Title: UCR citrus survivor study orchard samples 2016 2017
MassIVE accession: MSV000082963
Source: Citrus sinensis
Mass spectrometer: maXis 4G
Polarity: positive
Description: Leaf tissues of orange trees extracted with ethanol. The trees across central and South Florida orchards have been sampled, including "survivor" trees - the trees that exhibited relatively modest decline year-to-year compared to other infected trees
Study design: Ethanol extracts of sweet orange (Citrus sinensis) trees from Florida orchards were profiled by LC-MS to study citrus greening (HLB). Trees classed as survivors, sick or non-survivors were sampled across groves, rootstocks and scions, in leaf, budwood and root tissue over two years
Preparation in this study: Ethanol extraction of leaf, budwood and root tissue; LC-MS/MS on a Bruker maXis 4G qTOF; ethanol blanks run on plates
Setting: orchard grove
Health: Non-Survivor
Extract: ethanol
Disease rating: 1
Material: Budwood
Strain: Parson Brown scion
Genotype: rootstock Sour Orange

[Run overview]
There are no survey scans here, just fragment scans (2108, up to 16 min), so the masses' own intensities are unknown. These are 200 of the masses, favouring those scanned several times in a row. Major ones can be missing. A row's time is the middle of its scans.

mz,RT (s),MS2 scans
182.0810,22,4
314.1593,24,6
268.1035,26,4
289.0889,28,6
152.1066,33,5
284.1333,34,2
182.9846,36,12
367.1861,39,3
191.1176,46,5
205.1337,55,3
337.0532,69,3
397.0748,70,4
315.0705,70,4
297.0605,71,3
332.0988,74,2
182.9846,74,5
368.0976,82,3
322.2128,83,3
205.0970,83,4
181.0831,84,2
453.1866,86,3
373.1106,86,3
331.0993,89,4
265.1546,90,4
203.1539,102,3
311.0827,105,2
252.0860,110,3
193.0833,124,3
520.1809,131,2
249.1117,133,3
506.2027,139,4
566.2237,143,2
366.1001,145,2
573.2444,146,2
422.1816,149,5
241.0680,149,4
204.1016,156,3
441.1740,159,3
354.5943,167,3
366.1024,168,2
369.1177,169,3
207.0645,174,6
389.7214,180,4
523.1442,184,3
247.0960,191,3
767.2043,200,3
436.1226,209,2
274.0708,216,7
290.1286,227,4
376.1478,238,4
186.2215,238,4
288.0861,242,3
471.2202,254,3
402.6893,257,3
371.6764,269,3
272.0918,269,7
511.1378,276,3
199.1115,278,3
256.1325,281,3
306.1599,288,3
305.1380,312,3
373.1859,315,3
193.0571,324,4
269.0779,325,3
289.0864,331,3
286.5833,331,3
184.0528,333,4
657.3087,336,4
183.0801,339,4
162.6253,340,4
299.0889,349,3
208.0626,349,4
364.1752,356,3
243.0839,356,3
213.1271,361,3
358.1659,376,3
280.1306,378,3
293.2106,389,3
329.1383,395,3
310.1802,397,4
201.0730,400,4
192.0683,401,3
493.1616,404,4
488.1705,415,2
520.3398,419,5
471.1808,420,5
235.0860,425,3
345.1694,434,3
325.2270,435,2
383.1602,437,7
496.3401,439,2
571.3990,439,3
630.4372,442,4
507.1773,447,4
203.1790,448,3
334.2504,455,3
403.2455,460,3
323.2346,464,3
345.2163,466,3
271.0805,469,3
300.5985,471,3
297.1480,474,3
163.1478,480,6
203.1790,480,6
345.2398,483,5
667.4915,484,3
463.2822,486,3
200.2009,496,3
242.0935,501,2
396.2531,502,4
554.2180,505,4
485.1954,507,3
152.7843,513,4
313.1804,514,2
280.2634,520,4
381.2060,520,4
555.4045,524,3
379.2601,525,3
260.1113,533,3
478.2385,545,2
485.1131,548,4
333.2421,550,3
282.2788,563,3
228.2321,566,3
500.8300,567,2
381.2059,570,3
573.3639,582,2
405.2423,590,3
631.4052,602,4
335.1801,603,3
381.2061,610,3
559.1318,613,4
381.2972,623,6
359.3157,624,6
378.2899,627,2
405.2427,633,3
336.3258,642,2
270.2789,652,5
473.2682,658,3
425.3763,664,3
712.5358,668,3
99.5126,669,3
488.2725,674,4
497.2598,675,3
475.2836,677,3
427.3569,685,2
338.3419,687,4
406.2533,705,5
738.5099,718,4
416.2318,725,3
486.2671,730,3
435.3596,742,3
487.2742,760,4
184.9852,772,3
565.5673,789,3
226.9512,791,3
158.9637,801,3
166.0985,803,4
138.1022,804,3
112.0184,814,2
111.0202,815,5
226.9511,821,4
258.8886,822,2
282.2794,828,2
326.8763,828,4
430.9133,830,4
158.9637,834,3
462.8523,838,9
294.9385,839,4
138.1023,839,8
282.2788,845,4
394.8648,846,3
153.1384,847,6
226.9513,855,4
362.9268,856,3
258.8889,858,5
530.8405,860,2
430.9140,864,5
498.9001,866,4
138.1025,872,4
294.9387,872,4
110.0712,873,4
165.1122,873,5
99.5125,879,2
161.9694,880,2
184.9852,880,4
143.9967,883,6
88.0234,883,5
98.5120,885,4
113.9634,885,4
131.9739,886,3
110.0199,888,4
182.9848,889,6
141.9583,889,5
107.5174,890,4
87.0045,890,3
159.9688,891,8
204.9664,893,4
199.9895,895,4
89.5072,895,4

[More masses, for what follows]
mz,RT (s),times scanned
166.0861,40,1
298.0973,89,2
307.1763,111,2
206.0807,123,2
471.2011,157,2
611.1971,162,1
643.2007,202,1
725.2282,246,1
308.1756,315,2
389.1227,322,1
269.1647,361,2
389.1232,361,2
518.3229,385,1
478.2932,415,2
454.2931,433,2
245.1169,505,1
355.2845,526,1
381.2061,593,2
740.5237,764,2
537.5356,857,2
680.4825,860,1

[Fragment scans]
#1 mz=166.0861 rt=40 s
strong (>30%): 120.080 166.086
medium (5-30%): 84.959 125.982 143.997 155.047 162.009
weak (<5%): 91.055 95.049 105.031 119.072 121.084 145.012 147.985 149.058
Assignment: Likely Phenylalanine, NC(Cc1ccccc1)C(=O)O (C9H11NO2, [M+H]+). This scan alone may not settle the call.
Annotated peaks: 95.049 C6H7O+; 120.080 C8H10N+ phenylalanine immonium; 166.086 C9H12NO2+ precursor
Possible structures for C9H11NO2 [M+H]+ (probability): Phenylalanine, NC(Cc1ccccc1)C(=O)O, p=84%; none of these, p=16%

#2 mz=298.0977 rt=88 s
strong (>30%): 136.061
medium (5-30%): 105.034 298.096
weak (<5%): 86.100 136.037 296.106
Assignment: Likely 5'-methylthioadenosine, CSCC1OC(n2cnc3c(N)ncnc32)C(O)C1O (C11H15N5O3S, [M+H]+).
Annotated peaks: 105.034 C7H5O+; 136.061 C5H6N5+ protonated adenine; 298.096 C11H16N5O3S+ precursor
Possible structures for C11H15N5O3S [M+H]+ (probability): 5'-methylthioadenosine, CSCC1OC(n2cnc3c(N)ncnc32)C(O)C1O, p=76%; none of these, p=24%

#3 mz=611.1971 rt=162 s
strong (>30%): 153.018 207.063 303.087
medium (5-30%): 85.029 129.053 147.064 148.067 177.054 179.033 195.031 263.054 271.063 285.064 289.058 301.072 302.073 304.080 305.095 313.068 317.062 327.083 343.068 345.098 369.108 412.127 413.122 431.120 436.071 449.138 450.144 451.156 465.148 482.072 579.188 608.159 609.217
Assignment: Hesperidin, COc1ccc(C2CC(=O)c3c(O)cc(OC4OC(COC5OC(C)C(O)C(O)C5O)C(O)C(O)C4O)cc3O2)cc1O or a close isomer (C28H34O15, [M+H]+). Likely class: Flavonoids.
Annotated peaks: 85.029 C4H5O2+; 147.064 C6H11O4+; 153.018 C7H5O4+; 177.054 C10H9O3+; 179.033 C9H7O4+; 263.054 C13H11O6+; 303.087 C16H15O6+; 305.095 C23H13O+; 413.122 C22H21O8+
Possible structures for C28H34O15 [M+H]+ (probability): Hesperidin, COc1ccc(C2CC(=O)c3c(O)cc(OC4OC(COC5OC(C)C(O)C(O)C5O)C(O)C(O)C4O)cc3O2)cc1O, p=11%; COc1ccc(C2CC(=O)c3c(O)cc(O)cc3O2)cc1OC1OC(COC2OC(C)C(O)C(O)C2O)C(O)C(O)C1O, p=8%; Clematin, COc1cc(C2CC(=O)c3c(O)cc(OC4OC(COC5OC(C)C(O)C(O)C5O)C(O)C(O)C4O)cc3O2)ccc1O, p=6%; Neohesperidin, COc1ccc(C2CC(=O)c3c(O)cc(OC4OC(CO)C(O)C(O)C4OC4OC(C)C(O)C(O)C4O)cc3O2)cc1O, p=4%; none of these, p=71%

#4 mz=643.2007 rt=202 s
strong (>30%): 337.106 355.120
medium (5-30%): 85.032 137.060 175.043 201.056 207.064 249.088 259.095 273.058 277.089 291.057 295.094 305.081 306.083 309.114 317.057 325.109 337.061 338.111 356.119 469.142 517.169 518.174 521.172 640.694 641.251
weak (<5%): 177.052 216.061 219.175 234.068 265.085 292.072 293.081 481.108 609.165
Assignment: [M+Na]+ of C30H36O14; a weak lead is COc1cc(C2Oc3c(OC)cc(C=CC(=O)OCC4OC(OC(C)(C)C(=O)O)C(O)C(O)C4O)cc3C2CO)ccc1O or something close to it. This scan alone may not settle the call.
Annotated peaks: 137.060 C8H9O2+; 177.052 C8H10NaO3+; 207.064 C11H11O4+; 249.088 C15H14NaO2+; 265.085 C17H13O3+; 273.058 C9H14NaO8+; 277.089 C9H18NaO8+; 293.081 C18H13O4+; 295.094 C16H16NaO4+; 305.081 C19H13O4+; 325.109 C10H22NaO10+; 337.106 C20H17O5+; 355.120 C11H24NaO11+

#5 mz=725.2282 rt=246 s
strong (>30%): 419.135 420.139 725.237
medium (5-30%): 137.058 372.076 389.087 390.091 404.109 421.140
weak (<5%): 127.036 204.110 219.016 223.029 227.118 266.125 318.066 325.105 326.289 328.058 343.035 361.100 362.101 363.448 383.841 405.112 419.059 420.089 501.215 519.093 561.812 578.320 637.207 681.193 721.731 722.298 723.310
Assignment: [M+H]+ of C33H40O18; a weak lead is Natsudaidain 3-(4-O-3-hydroxy-3-methylglutaroylglucoside), COc1ccc(-c2oc3c(OC)c(OC)c(OC)c(OC)c3c(=O)c2OC2OC(CO)C(OC(=O)CC(C)(O)CC(=O)O)C(O)C2O)cc1OC or something close to it. Likely class: Flavonoids.
Annotated peaks: 389.087 C19H17O9+; 404.109 C20H20O9+•; 419.059 C19H15O11+; 419.135 C21H23O9+
Possible structures for C33H40O18 [M+H]+ (probability): Natsudaidain 3-(4-O-3-hydroxy-3-methylglutaroylglucoside), COc1ccc(-c2oc3c(OC)c(OC)c(OC)c(OC)c3c(=O)c2OC2OC(CO)C(OC(=O)CC(C)(O)CC(=O)O)C(O)C2O)cc1OC, p=43%; COc1ccc(-c2oc3c(OC)c(OC)c(OC)c(OC)c3c(=O)c2OC2OC(COC(=O)CC(C)(O)CC(=O)O)C(O)C(O)C2O)cc1OC, p=36%; none of these, p=21%

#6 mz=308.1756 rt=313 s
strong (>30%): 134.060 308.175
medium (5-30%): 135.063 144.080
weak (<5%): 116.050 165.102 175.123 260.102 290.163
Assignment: Likely Evodiamide, CNc1ccccc1C(=O)N(C)CCc1c[nH]c2ccccc12 (C19H21N3O, [M+H]+).
Annotated peaks: 134.060 C8H8NO+; 144.080 C10H10N+; 165.102 C9H13N2O+; 175.123 C11H15N2+; 308.175 C19H22N3O+ precursor
Possible structures for C19H21N3O [M+H]+ (probability): Evodiamide, CNc1ccccc1C(=O)N(C)CCc1c[nH]c2ccccc12, p=74%; none of these, p=26%

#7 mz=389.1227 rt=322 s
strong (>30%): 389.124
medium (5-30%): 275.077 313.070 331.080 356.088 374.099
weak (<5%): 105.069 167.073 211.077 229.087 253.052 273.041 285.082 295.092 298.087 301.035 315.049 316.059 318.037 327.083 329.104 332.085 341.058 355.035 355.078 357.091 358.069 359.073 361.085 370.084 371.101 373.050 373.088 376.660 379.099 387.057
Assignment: [M+H]+ of C20H20O8; a weak lead is Artemetin, COc1ccc(-c2oc3cc(OC)c(OC)c(O)c3c(=O)c2OC)cc1OC or something close to it. Likely class: Flavonoids.
Annotated peaks: 105.069 C8H9+; 301.035 C15H9O7+; 313.070 C17H13O6+; 315.049 C16H11O7+; 331.080 C17H15O7+; 356.088 C19H16O7+•; 374.099 C19H18O8+•; 389.124 C20H21O8+ precursor
Possible structures for C20H20O8 [M+H]+ (probability): Artemetin, COc1ccc(-c2oc3cc(OC)c(OC)c(O)c3c(=O)c2OC)cc1OC, p=25%; COc1cc(OC)cc(-c2oc3cc(OC)c(O)c(OC)c3c(=O)c2OC)c1, p=5%; 8-C-Methylquercetagetin 3,6,7,4'-tetramethyl ether, COc1ccc(-c2oc3c(C)c(OC)c(OC)c(O)c3c(=O)c2OC)cc1O, p=5%; none of these, p=65%

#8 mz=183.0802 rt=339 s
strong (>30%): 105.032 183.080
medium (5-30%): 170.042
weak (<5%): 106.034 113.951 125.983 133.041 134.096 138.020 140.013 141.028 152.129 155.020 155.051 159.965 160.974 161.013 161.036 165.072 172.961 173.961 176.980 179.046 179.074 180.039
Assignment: Likely Benzophenone, O=C(c1ccccc1)c1ccccc1 (C13H10O, [M+H]+). Likely class: Benzene and substituted derivatives. This scan alone may not settle the call.
Annotated peaks: 105.032 C7H5O+ benzoyl; 183.080 C13H11O+ precursor
Possible structures for C13H10O [M+H]+ (probability): Benzophenone, O=C(c1ccccc1)c1ccccc1, p=74%; 1-phenylhepta-3,5-diyn-1-one, CC#CC#CCC(=O)c1ccccc1, p=3%; none of these, p=23%

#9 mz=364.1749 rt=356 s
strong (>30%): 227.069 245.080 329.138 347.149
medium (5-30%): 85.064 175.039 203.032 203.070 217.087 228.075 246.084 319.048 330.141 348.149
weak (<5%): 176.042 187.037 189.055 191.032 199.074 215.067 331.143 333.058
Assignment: [M+NH4]+ of C19H22O6; a weak lead is CC(C)CC(=O)OC1C(O)c2c(ccc3ccc(=O)oc23)OC1(C)C or something close to it. Likely class: Coumarins and derivatives.
Annotated peaks: 85.064 C5H9O+; 175.039 C10H7O3+; 203.070 C12H11O3+; 245.080 C14H13O4+; 329.138 C19H21O5+; 347.149 C19H23O6+
Possible structures for C19H22O6 [M+NH4]+ (probability): CC(C)CC(=O)OC1C(O)c2c(ccc3ccc(=O)oc23)OC1(C)C, p=34%; CC(C)CC(=O)OC1c2c(ccc3ccc(=O)oc23)OC(C)(C)C1O, p=8%; CCC(C)C(=O)OC1C(O)c2c(ccc3ccc(=O)oc23)OC1(C)C, p=6%; CCC(C)C(=O)OC1c2c(ccc3ccc(=O)oc23)OC(C)(C)C1O, p=3%; none of these, p=49%

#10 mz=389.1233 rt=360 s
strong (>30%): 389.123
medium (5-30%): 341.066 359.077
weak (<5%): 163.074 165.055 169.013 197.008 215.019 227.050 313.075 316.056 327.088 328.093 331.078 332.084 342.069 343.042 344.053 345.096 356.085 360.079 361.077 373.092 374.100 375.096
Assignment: [M+H]+, C20H20O8, COc1ccc(-c2cc(=O)c3c(O)c(OC)c(OC)c(OC)c3o2)cc1OC, 5-Demethylnobiletin [level 2]. Compound class: Flavonoids.
Annotated peaks: 165.055 C9H9O3+; 169.013 C7H5O5+; 197.008 C8H5O6+; 215.019 C8H7O7+; 341.066 C18H13O7+; 345.096 C18H17O7+; 359.077 C18H15O8+; 373.092 C19H17O8+; 374.100 C19H18O8+•; 389.123 C20H21O8+ precursor

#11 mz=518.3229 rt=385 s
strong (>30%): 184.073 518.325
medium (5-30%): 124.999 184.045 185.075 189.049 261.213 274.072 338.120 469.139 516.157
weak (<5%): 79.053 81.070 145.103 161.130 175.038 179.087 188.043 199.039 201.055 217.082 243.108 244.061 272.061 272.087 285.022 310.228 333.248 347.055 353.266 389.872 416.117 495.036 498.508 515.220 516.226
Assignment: Lipid: LPC 18:3 (C26H48NO7P, [M+H]+). The chain is known only by its carbons and double bonds.
Annotated peaks: 184.073 C5H15NO4P+; 518.325 C26H49NO7P+ precursor

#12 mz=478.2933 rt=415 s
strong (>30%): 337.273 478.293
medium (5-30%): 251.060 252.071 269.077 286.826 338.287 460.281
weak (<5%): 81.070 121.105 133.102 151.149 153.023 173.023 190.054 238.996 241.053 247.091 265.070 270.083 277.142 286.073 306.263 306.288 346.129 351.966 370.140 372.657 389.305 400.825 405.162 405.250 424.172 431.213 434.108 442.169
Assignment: [M+H]+ of LPE 18:2, C23H44NO7P (rule-based lipid annotation).
Annotated peaks: 81.070 C6H9+; 306.263 C16H36NO4+; 337.273 C21H37O3+; 460.281 C23H43NO6P+; 478.293 C23H45NO7P+ precursor

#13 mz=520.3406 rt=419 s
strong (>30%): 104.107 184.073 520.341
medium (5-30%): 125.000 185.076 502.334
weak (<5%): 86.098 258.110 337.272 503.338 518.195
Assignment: Level 3: LPC 18:2 | C26H50NO7P | [M+H]+.
Annotated peaks: 104.107 C5H14NO+; 125.000 C2H6O4P+; 184.073 C5H15NO4P+; 520.341 C26H51NO7P+ precursor

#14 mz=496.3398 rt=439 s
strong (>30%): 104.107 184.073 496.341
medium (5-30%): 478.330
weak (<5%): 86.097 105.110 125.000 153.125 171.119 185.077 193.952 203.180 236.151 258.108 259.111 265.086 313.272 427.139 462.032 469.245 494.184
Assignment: Level 3: LPC 16:0 | C24H50NO7P | [M+H]+.
Annotated peaks: 86.097 C5H12N+; 104.107 C5H14NO+; 184.073 C5H15NO4P+; 478.330 C24H49NO6P+; 496.341 C24H51NO7P+ precursor

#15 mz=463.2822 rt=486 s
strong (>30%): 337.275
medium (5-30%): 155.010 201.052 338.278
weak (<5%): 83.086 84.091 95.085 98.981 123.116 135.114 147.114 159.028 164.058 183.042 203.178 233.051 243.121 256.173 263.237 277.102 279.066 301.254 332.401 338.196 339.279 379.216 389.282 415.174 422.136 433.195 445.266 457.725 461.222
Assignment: [M+H]+ of C23H43O7P; probably CCCCCC=CCC=CCCCCCCCC(=O)OCC(O)COP(=O)(O)OCC or a near isomer. Likely class: Glycerophospholipids.
Annotated peaks: 155.010 C3H8O5P+; 201.052 C5H14O6P+; 203.178 C15H23+; 337.275 C21H37O3+; 389.282 C21H42O4P+

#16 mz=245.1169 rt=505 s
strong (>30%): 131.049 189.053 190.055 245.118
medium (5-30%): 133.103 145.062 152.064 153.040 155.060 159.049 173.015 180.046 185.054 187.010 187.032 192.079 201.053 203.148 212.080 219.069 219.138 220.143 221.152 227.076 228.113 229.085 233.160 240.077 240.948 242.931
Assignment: Tentatively Osthole, COc1ccc2ccc(=O)oc2c1CC=C(C)C (C15H16O3, [M+H]+).

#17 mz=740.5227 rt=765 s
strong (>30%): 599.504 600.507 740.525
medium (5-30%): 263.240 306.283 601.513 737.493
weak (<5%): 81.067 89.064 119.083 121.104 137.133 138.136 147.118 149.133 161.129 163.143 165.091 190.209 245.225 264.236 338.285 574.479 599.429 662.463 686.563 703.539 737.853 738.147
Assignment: Lipid: PE 36:4 (C41H74NO8P, [M+H]+).
Annotated peaks: 599.504 C39H67O4+; 740.525 C41H75NO8P+ precursor

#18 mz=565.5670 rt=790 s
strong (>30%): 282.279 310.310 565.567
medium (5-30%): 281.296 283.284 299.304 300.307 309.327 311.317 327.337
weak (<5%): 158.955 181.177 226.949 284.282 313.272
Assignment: [M+H]+ of C36H72N2O2; probably N-[2-(hexadecanoylamino)ethyl]octadecanamide, CCCCCCCCCCCCCCCCCC(=O)NCCNC(=O)CCCCCCCCCCCCCCC or a near isomer. Likely class: Fatty Acyls.
Annotated peaks: 281.296 C18H37N2+; 282.279 C18H36NO+; 309.327 C20H41N2+; 310.310 C20H40NO+; 327.337 C20H43N2O+; 565.567 C36H73N2O2+ precursor

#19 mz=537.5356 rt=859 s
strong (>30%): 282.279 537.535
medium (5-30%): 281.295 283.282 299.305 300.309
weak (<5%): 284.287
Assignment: [M+H]+ of C34H68N2O2; a weak lead is N-[2-(hexadecanoylamino)ethyl]hexadecanamide, CCCCCCCCCCCCCCCC(=O)NCCNC(=O)CCCCCCCCCCCCCCC or something close to it. Likely class: Fatty Acyls.
Annotated peaks: 281.295 C18H37N2+; 282.279 C18H36NO+; 299.305 C18H39N2O+; 537.535 C34H69N2O2+ precursor

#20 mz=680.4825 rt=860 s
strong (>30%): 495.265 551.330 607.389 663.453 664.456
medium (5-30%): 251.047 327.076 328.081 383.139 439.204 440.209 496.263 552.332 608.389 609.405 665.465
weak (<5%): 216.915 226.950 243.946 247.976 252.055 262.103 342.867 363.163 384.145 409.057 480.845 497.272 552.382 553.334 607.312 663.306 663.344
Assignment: Likely Tris(2,4-di-tert-butylphenyl)phosphate, CC(C)(C)c1ccc(OP(=O)(Oc2ccc(C(C)(C)C)cc2C(C)(C)C)Oc2ccc(C(C)(C)C)cc2C(C)(C)C)c(C(C)(C)C)c1 (C42H63O4P, [M+NH4]+). Likely class: Organic phosphoric acids and derivatives.
Annotated peaks: 251.047 C12H12O4P+; 383.139 C22H24O4P+; 439.204 C26H32O4P+; 495.265 C30H40O4P+; 551.330 C34H48O4P+; 607.389 C38H56O4P+; 609.405 C38H58O4P+; 663.453 C42H64O4P+
Possible structures for C42H63O4P [M+NH4]+ (probability): Tris(2,4-di-tert-butylphenyl)phosphate, CC(C)(C)c1ccc(OP(=O)(Oc2ccc(C(C)(C)C)cc2C(C)(C)C)Oc2ccc(C(C)(C)C)cc2C(C)(C)C)c(C(C)(C)C)c1, p=83%; none of these, p=17%

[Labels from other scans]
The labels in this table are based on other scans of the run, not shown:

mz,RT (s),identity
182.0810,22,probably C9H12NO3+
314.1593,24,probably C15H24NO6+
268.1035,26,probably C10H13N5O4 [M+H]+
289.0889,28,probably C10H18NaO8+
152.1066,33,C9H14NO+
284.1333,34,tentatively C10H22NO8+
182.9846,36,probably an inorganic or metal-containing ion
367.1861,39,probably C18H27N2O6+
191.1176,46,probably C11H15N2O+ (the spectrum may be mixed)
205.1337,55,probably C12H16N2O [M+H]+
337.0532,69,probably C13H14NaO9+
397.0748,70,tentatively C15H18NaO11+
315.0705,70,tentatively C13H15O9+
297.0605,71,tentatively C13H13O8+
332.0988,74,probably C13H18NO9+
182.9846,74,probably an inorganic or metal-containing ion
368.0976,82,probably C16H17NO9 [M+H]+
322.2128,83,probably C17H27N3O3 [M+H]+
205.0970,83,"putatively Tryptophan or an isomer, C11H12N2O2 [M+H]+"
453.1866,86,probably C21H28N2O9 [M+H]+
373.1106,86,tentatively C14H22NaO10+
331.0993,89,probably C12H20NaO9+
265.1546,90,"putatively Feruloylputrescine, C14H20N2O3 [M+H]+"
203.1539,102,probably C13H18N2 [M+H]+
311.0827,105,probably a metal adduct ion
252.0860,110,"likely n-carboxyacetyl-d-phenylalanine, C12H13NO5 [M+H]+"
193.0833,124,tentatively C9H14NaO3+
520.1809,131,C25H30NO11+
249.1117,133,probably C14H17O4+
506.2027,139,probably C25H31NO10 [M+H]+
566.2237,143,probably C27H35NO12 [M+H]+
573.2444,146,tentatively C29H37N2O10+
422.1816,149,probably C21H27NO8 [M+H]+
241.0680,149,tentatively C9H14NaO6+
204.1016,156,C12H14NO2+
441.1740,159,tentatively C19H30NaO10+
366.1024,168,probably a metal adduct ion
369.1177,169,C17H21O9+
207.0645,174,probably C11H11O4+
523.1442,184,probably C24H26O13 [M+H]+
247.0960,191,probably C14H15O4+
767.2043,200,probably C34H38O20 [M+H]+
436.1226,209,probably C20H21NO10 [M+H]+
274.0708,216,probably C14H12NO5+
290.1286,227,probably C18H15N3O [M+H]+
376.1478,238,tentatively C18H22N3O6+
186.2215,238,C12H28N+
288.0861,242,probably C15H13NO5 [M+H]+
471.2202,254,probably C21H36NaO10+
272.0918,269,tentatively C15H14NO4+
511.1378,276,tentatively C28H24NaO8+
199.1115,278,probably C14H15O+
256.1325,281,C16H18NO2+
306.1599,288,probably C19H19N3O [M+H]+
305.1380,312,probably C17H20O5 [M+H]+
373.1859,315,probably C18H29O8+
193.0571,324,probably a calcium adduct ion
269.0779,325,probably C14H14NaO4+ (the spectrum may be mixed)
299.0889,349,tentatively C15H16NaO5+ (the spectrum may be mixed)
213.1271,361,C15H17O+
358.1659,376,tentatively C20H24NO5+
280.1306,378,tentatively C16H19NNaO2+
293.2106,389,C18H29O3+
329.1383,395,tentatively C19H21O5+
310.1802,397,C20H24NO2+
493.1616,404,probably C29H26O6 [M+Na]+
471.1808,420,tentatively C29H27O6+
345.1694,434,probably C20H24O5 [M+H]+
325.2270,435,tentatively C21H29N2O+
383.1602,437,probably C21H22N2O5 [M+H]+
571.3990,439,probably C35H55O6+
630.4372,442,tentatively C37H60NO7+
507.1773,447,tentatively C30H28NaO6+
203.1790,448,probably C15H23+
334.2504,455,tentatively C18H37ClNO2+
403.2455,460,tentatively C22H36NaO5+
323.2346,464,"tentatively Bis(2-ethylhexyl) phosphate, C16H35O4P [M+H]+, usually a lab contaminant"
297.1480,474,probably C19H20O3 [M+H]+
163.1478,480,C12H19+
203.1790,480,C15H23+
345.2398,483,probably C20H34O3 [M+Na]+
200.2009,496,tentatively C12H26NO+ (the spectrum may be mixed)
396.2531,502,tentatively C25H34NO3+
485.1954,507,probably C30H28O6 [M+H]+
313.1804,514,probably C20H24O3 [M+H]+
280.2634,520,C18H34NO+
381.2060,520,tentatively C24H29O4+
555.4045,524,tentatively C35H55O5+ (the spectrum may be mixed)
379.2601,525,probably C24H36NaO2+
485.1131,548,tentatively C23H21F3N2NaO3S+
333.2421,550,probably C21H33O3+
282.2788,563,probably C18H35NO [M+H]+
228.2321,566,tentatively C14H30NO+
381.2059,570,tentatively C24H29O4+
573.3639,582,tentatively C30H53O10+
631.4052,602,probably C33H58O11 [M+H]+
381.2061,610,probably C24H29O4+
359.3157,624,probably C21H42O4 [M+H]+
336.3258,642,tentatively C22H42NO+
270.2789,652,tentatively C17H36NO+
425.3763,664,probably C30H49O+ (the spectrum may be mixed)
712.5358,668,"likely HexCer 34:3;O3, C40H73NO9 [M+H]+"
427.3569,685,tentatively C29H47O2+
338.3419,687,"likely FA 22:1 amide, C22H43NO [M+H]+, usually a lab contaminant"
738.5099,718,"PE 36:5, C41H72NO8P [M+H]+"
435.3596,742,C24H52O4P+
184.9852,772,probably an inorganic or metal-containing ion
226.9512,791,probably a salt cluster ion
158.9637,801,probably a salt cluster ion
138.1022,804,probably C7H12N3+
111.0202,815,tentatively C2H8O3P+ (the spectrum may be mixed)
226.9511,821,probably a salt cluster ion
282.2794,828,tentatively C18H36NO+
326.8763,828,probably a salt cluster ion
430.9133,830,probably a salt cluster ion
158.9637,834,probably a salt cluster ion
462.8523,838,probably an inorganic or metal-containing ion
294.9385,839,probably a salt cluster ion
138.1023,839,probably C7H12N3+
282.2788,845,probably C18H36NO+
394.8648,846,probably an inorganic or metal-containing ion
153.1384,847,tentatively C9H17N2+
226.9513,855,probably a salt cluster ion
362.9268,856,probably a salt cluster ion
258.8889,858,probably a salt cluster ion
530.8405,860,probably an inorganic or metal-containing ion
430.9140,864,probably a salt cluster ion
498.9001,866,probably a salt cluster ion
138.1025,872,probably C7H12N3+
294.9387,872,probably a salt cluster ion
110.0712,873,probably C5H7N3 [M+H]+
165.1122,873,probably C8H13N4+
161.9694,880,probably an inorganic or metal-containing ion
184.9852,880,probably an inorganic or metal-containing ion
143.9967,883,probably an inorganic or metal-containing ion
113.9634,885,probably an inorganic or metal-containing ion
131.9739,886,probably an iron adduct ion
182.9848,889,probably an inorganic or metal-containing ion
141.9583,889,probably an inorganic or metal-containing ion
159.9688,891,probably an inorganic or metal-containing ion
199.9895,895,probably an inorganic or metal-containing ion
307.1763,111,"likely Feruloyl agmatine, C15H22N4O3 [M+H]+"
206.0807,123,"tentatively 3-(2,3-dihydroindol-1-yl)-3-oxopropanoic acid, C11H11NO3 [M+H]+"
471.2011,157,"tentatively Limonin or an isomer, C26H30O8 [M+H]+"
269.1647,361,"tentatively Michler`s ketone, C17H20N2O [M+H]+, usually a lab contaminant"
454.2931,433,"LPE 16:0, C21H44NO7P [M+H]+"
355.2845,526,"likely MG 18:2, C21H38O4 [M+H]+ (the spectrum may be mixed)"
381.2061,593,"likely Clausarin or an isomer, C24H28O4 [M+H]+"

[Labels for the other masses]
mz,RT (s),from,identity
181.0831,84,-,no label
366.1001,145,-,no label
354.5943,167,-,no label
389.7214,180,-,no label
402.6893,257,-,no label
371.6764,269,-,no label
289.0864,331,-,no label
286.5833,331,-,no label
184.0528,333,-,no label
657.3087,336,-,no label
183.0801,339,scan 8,"likely Benzophenone, C13H10O [M+H]+, usually a lab contaminant"
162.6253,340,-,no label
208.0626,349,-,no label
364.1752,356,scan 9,"tentatively CC(C)CC(=O)OC1C(O)c2c(ccc3ccc(=O)oc23)OC1(C)C or an isomer, C19H22O6 [M+NH4]+"
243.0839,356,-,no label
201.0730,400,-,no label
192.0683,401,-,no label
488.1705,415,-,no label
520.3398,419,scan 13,"LPC 18:2, C26H50NO7P [M+H]+"
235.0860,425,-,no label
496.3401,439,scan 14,"LPC 16:0, C24H50NO7P [M+H]+"
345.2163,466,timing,"probably [M+Na]+ of the molecule that gives 323.2346 (tentatively Bis(2-ethylhexyl) phosphate), usually a lab contaminant"
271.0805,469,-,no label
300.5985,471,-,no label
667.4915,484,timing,probably [2M+Na]+ of the molecule that gives 345.2398 (C20H34O3)
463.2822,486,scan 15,"likely CCCCCC=CCC=CCCCCCCCC(=O)OCC(O)COP(=O)(O)OCC or an isomer, C23H43O7P [M+H]+"
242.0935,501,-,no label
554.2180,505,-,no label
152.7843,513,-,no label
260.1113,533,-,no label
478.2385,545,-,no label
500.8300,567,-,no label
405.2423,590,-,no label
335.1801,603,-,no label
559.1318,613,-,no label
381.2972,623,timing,probably [M+Na]+ of the molecule that gives 359.3157 (C21H42O4)
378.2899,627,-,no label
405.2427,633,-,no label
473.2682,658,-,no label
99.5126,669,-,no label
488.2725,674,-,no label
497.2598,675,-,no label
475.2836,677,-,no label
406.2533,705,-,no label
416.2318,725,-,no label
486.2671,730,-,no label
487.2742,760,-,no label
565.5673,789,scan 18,"likely N-[2-(hexadecanoylamino)ethyl]octadecanamide or an isomer, C36H72N2O2 [M+H]+, usually a lab contaminant"
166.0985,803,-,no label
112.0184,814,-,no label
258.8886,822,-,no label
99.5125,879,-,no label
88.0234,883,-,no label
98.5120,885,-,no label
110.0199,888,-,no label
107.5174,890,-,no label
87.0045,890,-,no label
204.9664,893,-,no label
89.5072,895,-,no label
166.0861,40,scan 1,"likely Phenylalanine, C9H11NO2 [M+H]+"
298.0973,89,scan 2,"likely 5'-methylthioadenosine, C11H15N5O3S [M+H]+"
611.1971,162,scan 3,"Hesperidin or an isomer, C28H34O15 [M+H]+"
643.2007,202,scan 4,"tentatively COc1cc(C2Oc3c(OC)cc(C=CC(=O)OCC4OC(OC(C)(C)C(=O)O)C(O)C(O)C4O)cc3C2CO)ccc1O or an isomer, C30H36O14 [M+Na]+"
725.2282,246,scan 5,"tentatively Natsudaidain 3-(4-O-3-hydroxy-3-methylglutaroylglucoside) or an isomer, C33H40O18 [M+H]+"
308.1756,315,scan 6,"likely Evodiamide, C19H21N3O [M+H]+"
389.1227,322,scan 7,"tentatively Artemetin or an isomer, C20H20O8 [M+H]+"
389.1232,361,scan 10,"putatively 5-Demethylnobiletin, C20H20O8 [M+H]+"
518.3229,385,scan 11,"LPC 18:3, C26H48NO7P [M+H]+"
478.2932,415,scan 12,"LPE 18:2, C23H44NO7P [M+H]+"
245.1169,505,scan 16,"tentatively Osthole, C15H16O3 [M+H]+"
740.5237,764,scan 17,"PE 36:4, C41H74NO8P [M+H]+"
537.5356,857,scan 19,"tentatively N-[2-(hexadecanoylamino)ethyl]hexadecanamide or an isomer, C34H68N2O2 [M+H]+, usually a lab contaminant"
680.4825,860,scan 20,"likely Tris(2,4-di-tert-butylphenyl)phosphate, C42H63O4P [M+NH4]+, usually a lab contaminant"

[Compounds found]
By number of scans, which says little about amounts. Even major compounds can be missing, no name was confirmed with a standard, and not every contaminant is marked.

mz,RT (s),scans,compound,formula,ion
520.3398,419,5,LPC 18:2,C26H50NO7P,[M+H]+
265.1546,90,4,putatively Feruloylputrescine,C14H20N2O3,[M+H]+
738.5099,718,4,PE 36:5,C41H72NO8P,[M+H]+
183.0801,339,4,"likely Benzophenone, usually a lab contaminant",C13H10O,[M+H]+
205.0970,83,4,putatively Tryptophan or an isomer,C11H12N2O2,[M+H]+
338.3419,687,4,"likely FA 22:1 amide, usually a lab contaminant",C22H43NO,[M+H]+
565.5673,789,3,"likely N-[2-(hexadecanoylamino)ethyl]octadecanamide or an isomer, usually a lab contaminant",C36H72N2O2,[M+H]+
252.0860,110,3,likely n-carboxyacetyl-d-phenylalanine,C12H13NO5,[M+H]+
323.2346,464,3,"tentatively Bis(2-ethylhexyl) phosphate, usually a lab contaminant",C16H35O4P,[M+H]+
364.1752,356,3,tentatively CC(C)CC(=O)OC1C(O)c2c(ccc3ccc(=O)oc23)OC1(C)C or an isomer,C19H22O6,[M+NH4]+
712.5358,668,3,likely HexCer 34:3;O3,C40H73NO9,[M+H]+
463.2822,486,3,likely CCCCCC=CCC=CCCCCCCCC(=O)OCC(O)COP(=O)(O)OCC or an isomer,C23H43O7P,[M+H]+
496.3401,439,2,LPC 16:0,C24H50NO7P,[M+H]+
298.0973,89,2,likely 5'-methylthioadenosine,C11H15N5O3S,[M+H]+
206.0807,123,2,"tentatively 3-(2,3-dihydroindol-1-yl)-3-oxopropanoic acid",C11H11NO3,[M+H]+
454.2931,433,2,LPE 16:0,C21H44NO7P,[M+H]+
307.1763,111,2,likely Feruloyl agmatine,C15H22N4O3,[M+H]+
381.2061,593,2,likely Clausarin or an isomer,C24H28O4,[M+H]+
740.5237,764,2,PE 36:4,C41H74NO8P,[M+H]+
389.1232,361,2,putatively 5-Demethylnobiletin,C20H20O8,[M+H]+
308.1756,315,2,likely Evodiamide,C19H21N3O,[M+H]+
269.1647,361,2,"tentatively Michler`s ketone, usually a lab contaminant",C17H20N2O,[M+H]+
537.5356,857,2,"tentatively N-[2-(hexadecanoylamino)ethyl]hexadecanamide or an isomer, usually a lab contaminant",C34H68N2O2,[M+H]+
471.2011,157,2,tentatively Limonin or an isomer,C26H30O8,[M+H]+
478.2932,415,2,LPE 18:2,C23H44NO7P,[M+H]+
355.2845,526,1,likely MG 18:2 (the spectrum may be mixed),C21H38O4,[M+H]+
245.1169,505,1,tentatively Osthole,C15H16O3,[M+H]+
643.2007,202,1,tentatively COc1cc(C2Oc3c(OC)cc(C=CC(=O)OCC4OC(OC(C)(C)C(=O)O)C(O)C(O)C4O)cc3C2CO)ccc1O or an isomer,C30H36O14,[M+Na]+
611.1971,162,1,Hesperidin or an isomer,C28H34O15,[M+H]+
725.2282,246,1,tentatively Natsudaidain 3-(4-O-3-hydroxy-3-methylglutaroylglucoside) or an isomer,C33H40O18,[M+H]+
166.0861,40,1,likely Phenylalanine,C9H11NO2,[M+H]+
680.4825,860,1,"likely Tris(2,4-di-tert-butylphenyl)phosphate, usually a lab contaminant",C42H63O4P,[M+NH4]+
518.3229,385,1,LPC 18:3,C26H48NO7P,[M+H]+
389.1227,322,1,tentatively Artemetin or an isomer,C20H20O8,[M+H]+